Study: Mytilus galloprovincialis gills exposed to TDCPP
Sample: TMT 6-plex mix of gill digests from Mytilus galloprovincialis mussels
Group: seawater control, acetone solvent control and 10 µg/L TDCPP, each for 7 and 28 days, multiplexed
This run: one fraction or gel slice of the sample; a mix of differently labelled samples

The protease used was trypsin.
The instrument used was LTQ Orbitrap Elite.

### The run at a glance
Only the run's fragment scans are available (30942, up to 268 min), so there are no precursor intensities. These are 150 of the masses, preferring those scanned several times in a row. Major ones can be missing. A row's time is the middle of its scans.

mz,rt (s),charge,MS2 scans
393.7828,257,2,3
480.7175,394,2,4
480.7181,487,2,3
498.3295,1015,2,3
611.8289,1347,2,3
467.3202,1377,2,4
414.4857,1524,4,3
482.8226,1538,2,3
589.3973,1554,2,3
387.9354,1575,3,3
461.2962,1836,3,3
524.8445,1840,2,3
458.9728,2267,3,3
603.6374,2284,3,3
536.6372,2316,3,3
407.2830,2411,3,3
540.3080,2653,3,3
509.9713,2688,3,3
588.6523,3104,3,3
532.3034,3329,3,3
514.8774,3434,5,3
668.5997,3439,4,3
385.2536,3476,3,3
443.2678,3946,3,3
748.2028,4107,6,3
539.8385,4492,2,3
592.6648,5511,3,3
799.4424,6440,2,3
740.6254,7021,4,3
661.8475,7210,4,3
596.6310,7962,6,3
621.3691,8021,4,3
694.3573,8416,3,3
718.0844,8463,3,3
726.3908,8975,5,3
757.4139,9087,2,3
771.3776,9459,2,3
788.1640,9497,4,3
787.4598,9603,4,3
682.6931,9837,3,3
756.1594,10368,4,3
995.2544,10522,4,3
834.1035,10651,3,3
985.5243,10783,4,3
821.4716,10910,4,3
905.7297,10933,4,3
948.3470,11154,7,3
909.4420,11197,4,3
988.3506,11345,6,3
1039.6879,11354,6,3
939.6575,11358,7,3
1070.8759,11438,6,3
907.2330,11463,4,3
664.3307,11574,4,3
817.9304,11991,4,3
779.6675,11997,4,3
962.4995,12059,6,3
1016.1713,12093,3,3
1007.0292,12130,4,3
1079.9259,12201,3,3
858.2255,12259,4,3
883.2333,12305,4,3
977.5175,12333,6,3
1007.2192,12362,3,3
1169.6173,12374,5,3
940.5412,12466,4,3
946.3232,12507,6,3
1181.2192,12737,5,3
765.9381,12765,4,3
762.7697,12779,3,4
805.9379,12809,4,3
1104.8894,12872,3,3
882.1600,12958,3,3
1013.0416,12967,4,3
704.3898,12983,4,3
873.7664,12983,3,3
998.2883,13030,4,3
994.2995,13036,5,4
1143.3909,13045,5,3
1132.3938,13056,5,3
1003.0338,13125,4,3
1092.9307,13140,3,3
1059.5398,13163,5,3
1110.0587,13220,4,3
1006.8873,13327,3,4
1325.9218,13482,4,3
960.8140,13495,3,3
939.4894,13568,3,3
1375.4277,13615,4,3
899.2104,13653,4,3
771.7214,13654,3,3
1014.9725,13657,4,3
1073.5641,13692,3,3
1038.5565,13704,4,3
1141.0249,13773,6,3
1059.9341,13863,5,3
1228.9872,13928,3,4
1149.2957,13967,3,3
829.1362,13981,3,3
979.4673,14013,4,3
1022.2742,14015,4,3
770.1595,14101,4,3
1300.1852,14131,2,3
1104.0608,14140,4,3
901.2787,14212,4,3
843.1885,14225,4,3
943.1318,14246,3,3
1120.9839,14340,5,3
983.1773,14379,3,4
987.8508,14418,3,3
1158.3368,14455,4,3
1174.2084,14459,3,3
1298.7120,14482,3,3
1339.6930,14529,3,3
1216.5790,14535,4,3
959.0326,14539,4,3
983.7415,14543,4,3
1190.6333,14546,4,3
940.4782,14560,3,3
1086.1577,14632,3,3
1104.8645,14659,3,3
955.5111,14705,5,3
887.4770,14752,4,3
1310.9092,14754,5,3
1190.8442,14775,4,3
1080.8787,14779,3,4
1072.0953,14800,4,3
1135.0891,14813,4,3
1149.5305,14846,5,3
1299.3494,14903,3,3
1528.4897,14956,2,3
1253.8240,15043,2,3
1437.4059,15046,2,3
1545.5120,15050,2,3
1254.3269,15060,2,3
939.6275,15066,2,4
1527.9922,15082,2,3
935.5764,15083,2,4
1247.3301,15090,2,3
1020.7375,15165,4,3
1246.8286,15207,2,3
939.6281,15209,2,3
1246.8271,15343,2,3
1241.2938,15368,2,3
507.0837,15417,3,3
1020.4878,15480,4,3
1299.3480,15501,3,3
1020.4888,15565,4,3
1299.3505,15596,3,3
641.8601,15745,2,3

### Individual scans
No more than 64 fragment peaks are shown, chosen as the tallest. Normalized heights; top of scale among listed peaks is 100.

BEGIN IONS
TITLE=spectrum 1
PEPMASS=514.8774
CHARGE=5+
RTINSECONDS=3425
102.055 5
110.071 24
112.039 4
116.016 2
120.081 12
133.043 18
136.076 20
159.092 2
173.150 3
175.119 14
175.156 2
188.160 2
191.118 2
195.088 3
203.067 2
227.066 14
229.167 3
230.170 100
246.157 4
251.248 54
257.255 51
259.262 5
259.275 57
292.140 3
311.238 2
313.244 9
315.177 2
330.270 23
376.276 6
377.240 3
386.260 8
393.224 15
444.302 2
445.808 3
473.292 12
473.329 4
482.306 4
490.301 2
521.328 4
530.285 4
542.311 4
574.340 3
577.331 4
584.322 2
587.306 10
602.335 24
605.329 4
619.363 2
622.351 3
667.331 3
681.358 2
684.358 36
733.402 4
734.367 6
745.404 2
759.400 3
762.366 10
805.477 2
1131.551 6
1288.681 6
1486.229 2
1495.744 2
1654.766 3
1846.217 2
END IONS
Leading candidate: [+42.0106]-SDK[+229.1629]C[+57.0215]YK[+229.1629]C[+57.0215]SK[+229.1629]PGHFAR (firm)
Fragment ions:
102.055 a1
110.071 Imm-H
120.081 Imm-F
133.043 Imm-C(cam)
136.076 Imm-Y
175.119 y1
227.066 b2-H2O
230.170 whole tag
246.157 y2
292.140 internal PGH
393.224 y3
530.285 y4
574.340 a3
584.322 b3-H2O
587.306 y5
602.335 b3
605.329 internal K[+229.1629]C[+57.0215]S
667.331 y6-NH3
681.358 internal K[+229.1629]C[+57.0215]Y
684.358 y6
734.367 a4
762.366 b4
1288.681 y9

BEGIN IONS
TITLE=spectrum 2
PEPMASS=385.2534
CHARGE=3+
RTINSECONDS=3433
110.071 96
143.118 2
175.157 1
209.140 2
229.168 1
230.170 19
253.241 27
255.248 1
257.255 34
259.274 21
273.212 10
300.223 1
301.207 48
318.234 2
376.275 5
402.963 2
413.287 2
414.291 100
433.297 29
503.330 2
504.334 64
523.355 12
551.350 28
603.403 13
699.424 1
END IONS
Leading candidate: [+229.1629]-AIHVAGK[+229.1629] (firm)
Fragment ions:
110.071 Imm-H
230.170 whole tag
273.212 a1
301.207 b1
376.275 y1
414.291 b2
433.297 y2
504.334 y3
523.355 a3
551.350 b3
603.403 y4

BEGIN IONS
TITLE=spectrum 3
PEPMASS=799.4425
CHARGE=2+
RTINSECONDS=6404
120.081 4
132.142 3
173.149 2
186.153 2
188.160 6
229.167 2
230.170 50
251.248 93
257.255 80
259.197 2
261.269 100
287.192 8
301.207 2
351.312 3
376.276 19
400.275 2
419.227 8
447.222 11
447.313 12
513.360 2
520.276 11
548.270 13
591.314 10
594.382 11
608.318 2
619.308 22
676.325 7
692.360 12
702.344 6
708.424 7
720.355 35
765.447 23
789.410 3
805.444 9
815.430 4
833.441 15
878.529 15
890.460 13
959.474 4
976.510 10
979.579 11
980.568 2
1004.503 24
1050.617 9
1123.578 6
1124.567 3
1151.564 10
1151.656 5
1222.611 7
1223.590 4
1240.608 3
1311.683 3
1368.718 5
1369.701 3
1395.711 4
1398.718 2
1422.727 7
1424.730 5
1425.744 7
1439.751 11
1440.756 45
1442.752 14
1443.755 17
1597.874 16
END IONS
Leading candidate: [+229.1629]-GC[+57.0215]TATLGNFAK[+229.1629] (firm)
Fragment ions:
120.081 Imm-F
230.170 whole tag
259.197 a1
287.192 b1
376.276 y1
419.227 a2
447.222 b2
447.313 y2
520.276 a3
548.270 b3
591.314 a4
594.382 y3
619.308 b4
692.360 a5
702.344 b5-H2O
708.424 y4
720.355 b5
765.447 y5
805.444 a6
815.430 b6-H2O
833.441 b6
878.529 y6
890.460 b7
976.510 a8
979.579 y7
1004.503 b8
1050.617 y8
1123.578 a9
1151.564 b9
1151.656 y9
1222.611 b10
1311.683 y10
1597.874 prec

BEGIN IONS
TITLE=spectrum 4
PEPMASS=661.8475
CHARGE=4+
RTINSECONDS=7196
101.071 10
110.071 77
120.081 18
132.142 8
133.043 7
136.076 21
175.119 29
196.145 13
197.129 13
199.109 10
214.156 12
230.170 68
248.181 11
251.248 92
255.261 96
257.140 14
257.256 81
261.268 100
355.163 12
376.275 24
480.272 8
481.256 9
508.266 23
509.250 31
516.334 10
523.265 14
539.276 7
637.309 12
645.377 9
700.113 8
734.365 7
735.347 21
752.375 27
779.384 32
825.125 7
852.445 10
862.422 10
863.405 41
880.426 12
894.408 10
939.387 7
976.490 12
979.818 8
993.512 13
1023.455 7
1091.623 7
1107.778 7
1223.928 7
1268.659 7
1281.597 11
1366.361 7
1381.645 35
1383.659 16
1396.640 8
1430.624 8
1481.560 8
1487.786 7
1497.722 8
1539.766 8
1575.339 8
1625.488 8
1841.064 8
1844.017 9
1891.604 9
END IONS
Leading candidate: QLFHPEQLITGK[+229.1629]EDAANNYAR (good)
Fragment ions:
101.071 a1
110.071 Imm-H
120.081 Imm-F
136.076 Imm-Y
175.119 y1
214.156 a2
230.170 whole tag
355.163 internal PEQ
508.266 b4-H2O
509.250 b4-NH3
516.334 internal TGK[+229.1629]
523.265 y4
637.309 y5
645.377 internal TGK[+229.1629]E
734.365 b6-H2O
735.347 b6-NH3
752.375 b6
779.384 y7
852.445 a7
862.422 b7-H2O
863.405 b7-NH3
880.426 b7
894.408 y8
976.490 b8-NH3
993.512 b8
1023.455 y9

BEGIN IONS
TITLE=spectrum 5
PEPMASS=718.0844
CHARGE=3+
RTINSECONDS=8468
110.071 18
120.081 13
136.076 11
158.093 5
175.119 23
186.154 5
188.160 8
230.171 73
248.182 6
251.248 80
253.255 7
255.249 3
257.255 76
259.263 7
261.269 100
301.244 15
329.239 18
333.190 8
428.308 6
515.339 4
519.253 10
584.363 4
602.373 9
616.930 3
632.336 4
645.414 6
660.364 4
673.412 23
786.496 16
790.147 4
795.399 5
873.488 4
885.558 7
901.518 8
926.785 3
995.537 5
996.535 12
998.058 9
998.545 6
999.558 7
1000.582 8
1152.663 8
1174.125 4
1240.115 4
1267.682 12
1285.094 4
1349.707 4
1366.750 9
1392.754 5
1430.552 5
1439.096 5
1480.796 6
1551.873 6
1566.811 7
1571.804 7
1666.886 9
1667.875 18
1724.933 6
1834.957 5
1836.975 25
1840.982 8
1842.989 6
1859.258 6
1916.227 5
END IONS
Leading candidate: [+229.1629]-VVSSAIVDK[+229.1629]YIGESAR (firm)
Fragment ions:
136.076 Imm-Y
158.093 y1-NH3
175.119 y1
230.171 whole tag
301.244 a1
329.239 b1
333.190 y3
428.308 b2
515.339 b3
519.253 y5
584.363 b4-H2O
602.373 b4
632.336 y6
645.414 a5
673.412 b5
786.496 b6
795.399 y7
885.558 b7
901.518 b13-H2O++
1000.582 b8
1152.663 y8
1267.682 y9
1349.707 y10-NH3
1366.750 y10
1724.933 y14

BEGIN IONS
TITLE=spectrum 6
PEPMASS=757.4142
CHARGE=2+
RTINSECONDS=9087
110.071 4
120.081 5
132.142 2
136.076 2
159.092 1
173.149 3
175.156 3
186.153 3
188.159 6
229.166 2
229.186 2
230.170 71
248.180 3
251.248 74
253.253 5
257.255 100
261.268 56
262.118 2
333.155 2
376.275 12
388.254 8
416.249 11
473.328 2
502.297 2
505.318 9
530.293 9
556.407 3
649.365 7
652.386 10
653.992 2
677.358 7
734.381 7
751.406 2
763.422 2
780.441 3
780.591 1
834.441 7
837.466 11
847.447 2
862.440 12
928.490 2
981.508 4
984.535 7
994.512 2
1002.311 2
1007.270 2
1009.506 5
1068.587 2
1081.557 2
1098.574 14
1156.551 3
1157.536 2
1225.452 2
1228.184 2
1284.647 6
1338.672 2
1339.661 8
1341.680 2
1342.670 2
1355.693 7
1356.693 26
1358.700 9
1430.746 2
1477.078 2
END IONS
Leading candidate: [+229.1629]-WNFGQFEK[+229.1629] (firm)
Fragment ions:
120.081 Imm-F
159.092 Imm-W
230.170 whole tag
333.155 internal FGQ
376.275 y1
388.254 a1
416.249 b1
502.297 a2
505.318 y2
530.293 b2
649.365 a3
652.386 y3
677.358 b3
734.381 b4
763.422 y4-NH3
780.441 y4
834.441 a5
837.466 y5
862.440 b5
981.508 a6
984.535 y6
1009.506 b6
1081.557 y7-NH3
1098.574 y7

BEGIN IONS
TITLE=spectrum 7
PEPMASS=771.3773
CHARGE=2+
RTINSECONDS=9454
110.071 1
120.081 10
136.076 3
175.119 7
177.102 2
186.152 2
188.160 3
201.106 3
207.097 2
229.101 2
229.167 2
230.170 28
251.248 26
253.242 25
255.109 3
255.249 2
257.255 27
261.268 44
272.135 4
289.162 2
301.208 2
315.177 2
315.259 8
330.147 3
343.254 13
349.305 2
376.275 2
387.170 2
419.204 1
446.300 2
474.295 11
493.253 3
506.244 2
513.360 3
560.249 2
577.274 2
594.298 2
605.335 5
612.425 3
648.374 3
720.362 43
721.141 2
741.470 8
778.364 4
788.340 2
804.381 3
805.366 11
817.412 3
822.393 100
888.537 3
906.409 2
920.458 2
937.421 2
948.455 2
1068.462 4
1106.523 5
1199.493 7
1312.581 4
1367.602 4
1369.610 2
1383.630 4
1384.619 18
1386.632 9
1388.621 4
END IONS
Leading candidate: [+229.1629]-LMMDPMTGFNR (firm)
Fragment ions:
120.081 Imm-F
175.119 y1
201.106 internal PM-CO
229.101 internal PM
230.170 whole tag
272.135 y2-NH3
289.162 y2
315.259 a1
330.147 internal PMT
343.254 b1
387.170 internal PMTG
419.204 y3-NH3
446.300 a2
474.295 b2
493.253 y4
577.274 y5-NH3
594.298 y5
605.335 b3
720.362 b4
804.381 y7-H2O
805.366 y7-NH3
817.412 b5
822.393 y7
920.458 a6
937.421 y8
948.455 b6
1068.462 y9
1106.523 b8
1199.493 y10

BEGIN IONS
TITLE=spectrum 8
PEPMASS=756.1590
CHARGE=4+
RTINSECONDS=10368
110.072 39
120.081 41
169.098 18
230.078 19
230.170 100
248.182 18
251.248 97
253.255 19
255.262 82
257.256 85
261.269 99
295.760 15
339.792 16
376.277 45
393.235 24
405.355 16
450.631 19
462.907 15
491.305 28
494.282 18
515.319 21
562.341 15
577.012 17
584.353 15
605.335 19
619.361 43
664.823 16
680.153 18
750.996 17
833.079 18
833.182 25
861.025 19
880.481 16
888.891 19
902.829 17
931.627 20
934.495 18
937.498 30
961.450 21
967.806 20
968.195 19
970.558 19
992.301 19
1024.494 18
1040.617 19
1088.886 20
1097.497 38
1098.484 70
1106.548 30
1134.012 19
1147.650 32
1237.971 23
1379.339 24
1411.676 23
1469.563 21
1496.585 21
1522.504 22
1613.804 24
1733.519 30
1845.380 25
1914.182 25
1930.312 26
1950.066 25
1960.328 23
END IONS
Leading candidate: [+229.1629]-HTHLESVLQIGNDLINAGNFGADK[+229.1629] (good)
Fragment ions:
110.072 Imm-H
120.081 Imm-F
230.170 whole tag
376.277 y1
491.305 y2
562.341 y3
605.335 b3
619.361 y4
880.481 y6
934.495 b6
937.498 y7

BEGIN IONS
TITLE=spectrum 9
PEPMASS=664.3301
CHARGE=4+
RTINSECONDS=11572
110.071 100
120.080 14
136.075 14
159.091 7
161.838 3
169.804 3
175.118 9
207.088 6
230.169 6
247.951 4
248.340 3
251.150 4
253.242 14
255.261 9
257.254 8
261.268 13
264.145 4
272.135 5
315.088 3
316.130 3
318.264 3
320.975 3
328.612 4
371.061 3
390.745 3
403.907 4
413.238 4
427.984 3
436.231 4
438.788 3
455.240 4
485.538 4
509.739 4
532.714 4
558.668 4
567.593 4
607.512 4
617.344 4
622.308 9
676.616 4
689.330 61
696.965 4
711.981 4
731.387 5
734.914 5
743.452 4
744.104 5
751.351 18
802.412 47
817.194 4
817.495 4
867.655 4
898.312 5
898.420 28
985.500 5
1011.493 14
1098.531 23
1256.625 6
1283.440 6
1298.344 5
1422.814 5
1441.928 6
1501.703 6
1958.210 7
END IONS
Leading candidate: [+229.1629]-ENTDLHFGLYHSLFEWFNR (firm)
Fragment ions:
110.071 Imm-H
120.080 Imm-F
136.075 Imm-Y
159.091 Imm-W
175.118 y1
230.169 whole tag
251.150 internal LH
272.135 y2-NH3
316.130 internal EW
436.231 y3
455.240 b2-H2O
622.308 y4
689.330 b4
751.351 y5
802.412 b5
898.420 y6
1011.493 y7
1098.531 y8

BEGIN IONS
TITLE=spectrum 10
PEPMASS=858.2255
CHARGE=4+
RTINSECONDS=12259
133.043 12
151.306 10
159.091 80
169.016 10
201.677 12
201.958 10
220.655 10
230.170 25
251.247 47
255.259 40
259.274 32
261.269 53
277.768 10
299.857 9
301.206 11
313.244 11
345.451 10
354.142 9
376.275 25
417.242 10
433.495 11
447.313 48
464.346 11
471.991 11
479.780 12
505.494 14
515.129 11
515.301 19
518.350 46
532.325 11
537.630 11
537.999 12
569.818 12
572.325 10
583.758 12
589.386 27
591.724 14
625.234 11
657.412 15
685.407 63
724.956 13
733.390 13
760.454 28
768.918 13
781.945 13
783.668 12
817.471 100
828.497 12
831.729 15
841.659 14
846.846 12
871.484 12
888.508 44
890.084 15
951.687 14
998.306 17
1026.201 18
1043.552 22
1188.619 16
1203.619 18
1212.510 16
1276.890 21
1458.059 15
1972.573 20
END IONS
Leading candidate: [+229.1629]-AVDGIVGSDK[+229.1629]IDAVLC[+57.0215]VAGGWAGGNAAAK[+229.1629] (good)
Fragment ions:
133.043 Imm-C(cam)
159.091 Imm-W
230.170 whole tag
301.206 b1
376.275 y1
447.313 y2
515.301 b3
518.350 y3
572.325 b4
589.386 y4
657.412 a5
685.407 b5
760.454 y6
817.471 y7
871.484 y8-NH3
888.508 y8
1043.552 b9
1188.619 y11

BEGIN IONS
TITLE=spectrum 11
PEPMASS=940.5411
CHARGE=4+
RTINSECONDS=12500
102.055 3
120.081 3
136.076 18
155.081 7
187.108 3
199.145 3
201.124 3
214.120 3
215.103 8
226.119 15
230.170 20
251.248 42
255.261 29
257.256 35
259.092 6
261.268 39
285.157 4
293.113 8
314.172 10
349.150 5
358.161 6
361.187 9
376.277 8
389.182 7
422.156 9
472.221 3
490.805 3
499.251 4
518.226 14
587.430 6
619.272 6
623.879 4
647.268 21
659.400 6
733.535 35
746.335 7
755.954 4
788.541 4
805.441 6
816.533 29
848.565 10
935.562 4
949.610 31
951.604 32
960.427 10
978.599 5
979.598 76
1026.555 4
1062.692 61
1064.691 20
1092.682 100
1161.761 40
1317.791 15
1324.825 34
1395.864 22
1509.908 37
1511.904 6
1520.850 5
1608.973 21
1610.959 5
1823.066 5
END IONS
Leading candidate: [+229.1629]-K[+229.1629]TGAYLPGAYEEVVDVVNAYVLTDK[+229.1629]K[+229.1629] (firm)
Fragment ions:
102.055 Imm-E
136.076 Imm-Y
155.081 internal PG
187.108 internal VD-CO
199.145 internal VV
214.120 internal VN
215.103 internal VD
226.119 internal PGA
230.170 whole tag
259.092 internal EE
285.157 internal VNA
293.113 internal YE
314.172 internal VVD
349.150 internal NAY
358.161 internal EEV
376.277 y1
389.182 internal PGAY
422.156 internal YEE
518.226 internal PGAYE
587.430 b1
623.879 b8++
647.268 internal PGAYEE
659.400 b9++
733.535 y2
788.541 a4
816.533 b4
848.565 y3
949.610 y4
951.604 a5
979.598 b5
1026.555 b15++
1062.692 y5
1064.691 a6
1092.682 b6
1161.761 y6
1317.791 b9
1324.825 y7
1395.864 y8
1509.908 y9
1608.973 y10
1823.066 y12

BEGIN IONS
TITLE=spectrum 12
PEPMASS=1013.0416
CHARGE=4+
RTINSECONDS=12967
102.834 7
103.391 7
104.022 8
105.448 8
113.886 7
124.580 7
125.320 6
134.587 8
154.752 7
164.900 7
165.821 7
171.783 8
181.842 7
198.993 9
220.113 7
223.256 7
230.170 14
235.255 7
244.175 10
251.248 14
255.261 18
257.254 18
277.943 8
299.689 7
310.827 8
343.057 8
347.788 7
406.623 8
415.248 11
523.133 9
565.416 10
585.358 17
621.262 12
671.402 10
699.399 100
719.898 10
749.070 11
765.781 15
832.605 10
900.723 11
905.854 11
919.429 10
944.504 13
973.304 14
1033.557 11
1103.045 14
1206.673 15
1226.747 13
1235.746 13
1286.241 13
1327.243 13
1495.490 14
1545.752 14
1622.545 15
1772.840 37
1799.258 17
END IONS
Leading candidate: [+229.1629]-GQLGNPPPGTIIDTEVTK[+229.1629]PEWYDFFLVSQSVR (tentative)
Fragment ions:
230.170 whole tag
415.248 b2
585.358 b4
671.402 a5
699.399 b5
1772.840 y14

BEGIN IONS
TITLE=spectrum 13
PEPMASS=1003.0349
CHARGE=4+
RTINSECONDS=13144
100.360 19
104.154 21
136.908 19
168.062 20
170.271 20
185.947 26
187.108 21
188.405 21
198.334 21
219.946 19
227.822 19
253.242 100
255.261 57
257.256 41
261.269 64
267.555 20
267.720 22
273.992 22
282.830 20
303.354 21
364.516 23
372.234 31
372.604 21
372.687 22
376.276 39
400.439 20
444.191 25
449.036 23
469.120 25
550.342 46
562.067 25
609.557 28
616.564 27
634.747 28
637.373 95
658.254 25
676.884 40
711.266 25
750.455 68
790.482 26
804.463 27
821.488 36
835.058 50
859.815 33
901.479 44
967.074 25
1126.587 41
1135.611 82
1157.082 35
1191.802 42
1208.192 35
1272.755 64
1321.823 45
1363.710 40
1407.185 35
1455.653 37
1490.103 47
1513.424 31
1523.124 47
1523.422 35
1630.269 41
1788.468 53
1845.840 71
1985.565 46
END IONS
Leading candidate: [+229.1629]-GK[+229.1629]NQLMAAIGMNTEDSSNVLLDLGEQAISSSK[+229.1629] (good)
Fragment ions:
376.276 y1
550.342 y3
637.373 y4
750.455 y5
804.463 y6-NH3
821.488 y6
1135.611 y9
1272.755 b8
1363.710 y11

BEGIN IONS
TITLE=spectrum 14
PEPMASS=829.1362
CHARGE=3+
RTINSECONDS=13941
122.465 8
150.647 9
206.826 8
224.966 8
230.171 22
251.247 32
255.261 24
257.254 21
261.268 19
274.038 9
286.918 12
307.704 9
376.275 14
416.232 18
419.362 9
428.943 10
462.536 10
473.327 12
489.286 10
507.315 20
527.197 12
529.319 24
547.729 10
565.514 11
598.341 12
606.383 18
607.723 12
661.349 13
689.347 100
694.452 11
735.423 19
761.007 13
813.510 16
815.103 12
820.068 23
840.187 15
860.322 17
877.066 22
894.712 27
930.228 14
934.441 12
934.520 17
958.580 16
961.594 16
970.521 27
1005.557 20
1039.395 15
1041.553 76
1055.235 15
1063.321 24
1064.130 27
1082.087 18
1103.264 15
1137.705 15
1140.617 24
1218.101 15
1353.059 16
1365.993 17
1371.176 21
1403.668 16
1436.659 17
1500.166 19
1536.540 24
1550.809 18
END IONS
Leading candidate: [+229.1629]-GELC[+57.0215]PLAAVIGGIAAQEVMK[+229.1629] (firm)
Fragment ions:
230.171 whole tag
376.275 y1
416.232 b2
507.315 y2
529.319 b3
606.383 y3
661.349 a4
689.347 b4
735.423 y4
934.520 y6
970.521 b7
1005.557 y7
1041.553 b8
1140.617 b9

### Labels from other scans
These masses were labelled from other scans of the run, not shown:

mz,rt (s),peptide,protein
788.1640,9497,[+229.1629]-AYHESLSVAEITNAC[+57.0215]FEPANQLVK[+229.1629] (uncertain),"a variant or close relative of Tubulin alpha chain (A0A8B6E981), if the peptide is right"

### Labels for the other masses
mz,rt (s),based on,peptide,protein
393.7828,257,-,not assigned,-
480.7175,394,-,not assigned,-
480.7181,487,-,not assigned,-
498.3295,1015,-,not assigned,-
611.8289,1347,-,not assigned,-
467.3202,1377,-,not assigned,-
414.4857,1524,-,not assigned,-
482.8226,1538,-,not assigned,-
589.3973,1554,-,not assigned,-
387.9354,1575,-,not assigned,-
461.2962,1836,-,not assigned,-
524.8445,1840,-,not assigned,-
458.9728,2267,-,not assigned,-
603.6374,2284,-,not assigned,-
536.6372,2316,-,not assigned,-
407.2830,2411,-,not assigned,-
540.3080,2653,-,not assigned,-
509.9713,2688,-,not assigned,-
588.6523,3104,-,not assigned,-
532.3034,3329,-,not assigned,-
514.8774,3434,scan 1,[+42.0106]-SDK[+229.1629]C[+57.0215]YK[+229.1629]C[+57.0215]SK[+229.1629]PGHFAR,Cellular nucleic acid-binding protein (A0A8B6EM47)
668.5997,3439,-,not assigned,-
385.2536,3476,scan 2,[+229.1629]-AIHVAGK[+229.1629],C-type lectin domain-containing protein (A0A8B6DQ42)
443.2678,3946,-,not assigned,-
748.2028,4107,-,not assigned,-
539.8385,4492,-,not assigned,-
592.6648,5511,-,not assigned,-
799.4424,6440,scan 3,[+229.1629]-GC[+57.0215]TATLGNFAK[+229.1629],Small ribosomal subunit protein uS5 (A0A8B6HN22)
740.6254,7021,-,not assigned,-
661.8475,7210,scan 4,QLFHPEQLITGK[+229.1629]EDAANNYAR,a variant or close relative of Tubulin alpha chain (A0A8B6E981)
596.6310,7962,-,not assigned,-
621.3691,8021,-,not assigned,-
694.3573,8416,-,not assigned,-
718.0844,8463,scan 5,[+229.1629]-VVSSAIVDK[+229.1629]YIGESAR,26S proteasome regulatory subunit T4 (A0A8B6G690)
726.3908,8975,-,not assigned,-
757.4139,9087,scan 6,[+229.1629]-WNFGQFEK[+229.1629],protein-glutamine gamma-glutamyltransferase (A0A8B6HHP6)
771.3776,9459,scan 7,[+229.1629]-LMMDPMTGFNR,Heterogeneous nuclear ribonucleoprotein R (A0A8B6EPK5)
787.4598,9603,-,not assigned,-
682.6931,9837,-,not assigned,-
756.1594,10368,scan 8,[+229.1629]-HTHLESVLQIGNDLINAGNFGADK[+229.1629],Spectrin beta chain (A0A8B6DD73)
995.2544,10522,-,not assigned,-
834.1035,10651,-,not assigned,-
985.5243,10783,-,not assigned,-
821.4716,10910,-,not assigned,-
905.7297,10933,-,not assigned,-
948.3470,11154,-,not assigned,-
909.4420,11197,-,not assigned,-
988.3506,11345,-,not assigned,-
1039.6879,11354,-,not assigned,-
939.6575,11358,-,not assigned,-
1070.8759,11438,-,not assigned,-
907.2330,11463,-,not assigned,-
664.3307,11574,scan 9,[+229.1629]-ENTDLHFGLYHSLFEWFNR,alpha-L-fucosidase (A0A8B6EZJ5)
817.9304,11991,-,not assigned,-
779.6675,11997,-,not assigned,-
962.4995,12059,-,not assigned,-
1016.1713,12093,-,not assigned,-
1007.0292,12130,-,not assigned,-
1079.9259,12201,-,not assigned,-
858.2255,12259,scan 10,[+229.1629]-AVDGIVGSDK[+229.1629]IDAVLC[+57.0215]VAGGWAGGNAAAK[+229.1629],Dihydropteridine reductase (A0A8B6E8V1)
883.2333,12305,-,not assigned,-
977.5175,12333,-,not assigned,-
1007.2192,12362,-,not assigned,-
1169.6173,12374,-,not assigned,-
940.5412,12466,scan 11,[+229.1629]-K[+229.1629]TGAYLPGAYEEVVDVVNAYVLTDK[+229.1629]K[+229.1629],Major vault protein (A0A8B6C847)
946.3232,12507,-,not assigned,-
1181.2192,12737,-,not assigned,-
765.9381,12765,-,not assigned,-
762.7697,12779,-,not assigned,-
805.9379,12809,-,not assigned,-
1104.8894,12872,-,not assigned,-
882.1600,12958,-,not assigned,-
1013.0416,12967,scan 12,[+229.1629]-GQLGNPPPGTIIDTEVTK[+229.1629]PEWYDFFLVSQSVR (uncertain),"Aubergine (A0A8B6G8F3), if the peptide is right"
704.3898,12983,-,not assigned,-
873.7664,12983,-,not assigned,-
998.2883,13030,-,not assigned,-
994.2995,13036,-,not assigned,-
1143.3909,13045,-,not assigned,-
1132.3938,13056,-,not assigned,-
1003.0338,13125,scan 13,[+229.1629]-GK[+229.1629]NQLMAAIGMNTEDSSNVLLDLGEQAISSSK[+229.1629],Ubiquinol-cytochrome c reductase core subunit 2 (A0A8B6BL03)
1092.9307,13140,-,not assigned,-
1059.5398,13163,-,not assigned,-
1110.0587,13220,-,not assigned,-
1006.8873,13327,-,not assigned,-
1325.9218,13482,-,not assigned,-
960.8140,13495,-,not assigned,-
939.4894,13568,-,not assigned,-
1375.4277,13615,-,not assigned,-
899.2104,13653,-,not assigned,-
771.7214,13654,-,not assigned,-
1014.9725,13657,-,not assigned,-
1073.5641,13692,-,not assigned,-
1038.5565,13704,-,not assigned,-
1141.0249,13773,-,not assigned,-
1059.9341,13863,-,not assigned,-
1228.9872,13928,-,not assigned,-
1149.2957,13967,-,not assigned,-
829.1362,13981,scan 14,[+229.1629]-GELC[+57.0215]PLAAVIGGIAAQEVMK[+229.1629],E1 ubiquitin-activating enzyme (A0A8B6GA99)
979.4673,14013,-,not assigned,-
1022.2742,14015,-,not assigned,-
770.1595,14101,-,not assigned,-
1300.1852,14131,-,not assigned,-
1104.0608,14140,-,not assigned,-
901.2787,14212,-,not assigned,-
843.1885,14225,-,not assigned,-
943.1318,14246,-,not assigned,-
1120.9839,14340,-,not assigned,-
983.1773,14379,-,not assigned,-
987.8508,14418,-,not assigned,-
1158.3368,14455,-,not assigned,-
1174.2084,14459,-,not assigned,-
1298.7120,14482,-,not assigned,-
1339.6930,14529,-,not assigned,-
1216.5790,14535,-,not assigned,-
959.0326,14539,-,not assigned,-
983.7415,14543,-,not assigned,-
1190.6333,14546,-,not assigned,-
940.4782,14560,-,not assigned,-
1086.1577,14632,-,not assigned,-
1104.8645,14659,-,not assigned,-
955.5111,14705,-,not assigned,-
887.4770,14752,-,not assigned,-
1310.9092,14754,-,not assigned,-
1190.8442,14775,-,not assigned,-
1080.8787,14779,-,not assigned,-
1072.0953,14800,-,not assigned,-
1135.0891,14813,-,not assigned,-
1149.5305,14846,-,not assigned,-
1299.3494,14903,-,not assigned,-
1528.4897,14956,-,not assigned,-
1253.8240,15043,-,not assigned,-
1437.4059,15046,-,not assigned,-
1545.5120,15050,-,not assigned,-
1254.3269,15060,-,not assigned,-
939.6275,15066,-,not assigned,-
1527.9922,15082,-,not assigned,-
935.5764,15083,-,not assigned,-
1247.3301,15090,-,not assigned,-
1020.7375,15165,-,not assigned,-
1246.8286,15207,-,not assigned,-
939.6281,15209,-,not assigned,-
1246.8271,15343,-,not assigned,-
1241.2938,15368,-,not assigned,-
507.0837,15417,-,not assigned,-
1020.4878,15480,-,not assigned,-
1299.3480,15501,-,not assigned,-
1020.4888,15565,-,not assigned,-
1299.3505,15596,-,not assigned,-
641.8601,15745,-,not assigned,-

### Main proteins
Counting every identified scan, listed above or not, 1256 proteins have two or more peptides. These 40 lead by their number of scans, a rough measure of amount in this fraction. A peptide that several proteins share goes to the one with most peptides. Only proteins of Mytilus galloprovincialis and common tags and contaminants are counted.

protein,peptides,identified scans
"Actin (MGAL_10B092169A, A0A8B6GYR0)",39,117
"Tubulin alpha chain (MGAL_10B051705, A0A8B6E981)",41,99
"Tubulin beta chain (MGAL_10B065237, A0A8B6EYF6)",32,81
"Dynein heavy chain, axonemal (MGAL_10B063050, A0A8B6DPS1)",37,45
"Collagen, type VI, alpha (MGAL_10B022863, A0A8B6H779)",29,39
"Histone H2B (H2B, Q6WV89)",12,39
"Histone H2A (MGAL_10B000810, A0A8B6F4A1)",16,38
"Elongation factor 1-alpha (EF1-alpha, Q6BD10)",23,35
"Creatine kinase (MGAL_10B039074, A0A8B6G3F1)",19,34
"Rootletin (MGAL_10B030738, A0A8B6DTX0)",25,33
"Calponin-homology (CH) domain-containing protein (MGAL_10B092334B, A0A8B6CDM1)",29,32
"Dynein heavy chain, axonemal (MGAL_10B085544, A0A8B6FT09)",29,31
"Uncharacterized protein (MGAL_10B077567, A0A8B6HIV7)",16,29
"Peptidyl-prolyl cis-trans isomerase (MGAL_10B026660, A0A8B6BIH5)",15,29
"Spectrin alpha (MGAL_10B045158, A0A8B6D810)",22,27
"phosphoenolpyruvate carboxykinase (GTP) (MGAL_10B018446, A0A8B6CG53)",21,26
"ATP synthase subunit beta (MGAL_10B034457, A0A8B6H7T7)",17,26
"Heat shock 70kDa protein 1/8 (MGAL_10B072421, A0A8B6E734)",18,25
"Transglutaminase-like domain-containing protein (MGAL_10B086807, A0A8B6H439)",20,24
"EF-hand domain-containing protein (MGAL_10B074860, A0A8B6GHU1)",20,24
"Isocitrate dehydrogenase [NADP] (MGAL_10B004483, I1VYX3)",14,24
"Poly [ADP-ribose] polymerase (MGAL_10B032600, A0A8B6CYA7)",21,23
"Endoplasmic reticulum chaperone BIP (MGAL_10B043700, A0A8B6DZ82)",16,23
"Protein disulfide-isomerase (MGAL_10B011470, A0A8B6EJ02)",15,23
"Cofilin (MGAL_10B014486, A0A8B6CVU1)",6,23
"Major vault protein (MGAL_10B062589, A0A8B6C847)",19,22
"Tektin (MGAL_10B037938, A0A8B6HQ37)",17,22
"Dynein heavy chain, axonemal (MGAL_10B002920, A0A8B6BVQ6)",19,21
"Heat shock protein 90 (hsp90-2, C0Z203)",16,21
"Putative C1q domain containing protein MgC1q6 (MgC1q6, F0V443)",6,21
"SCO-spondin (MGAL_10B040589, A0A8B6DPQ0)",19,20
"Actinin alpha (MGAL_10B074205, A0A8B6H3U1)",12,20
"Talin (MGAL_10B081162, A0A8B6F0P5)",15,19
"Tektin (MGAL_10B026084, A0A8B6GHQ1)",15,18
Histone H4 (Q6WV90),10,18
"ADP/ATP translocase (MGAL_10B012675, A0A8B6GV47)",10,18
"Myosin heavy chain (MGAL_10B062845, A0A8B6EPW8)",15,17
"Uncharacterized protein (MGAL_10B067132, A0A8B6CJ24)",15,17
"Elongation factor 2 (MGAL_10B026869, A0A8B6EYD8)",14,17
"Aminopeptidase (MGAL_10B019629, A0A8B6D196)",12,17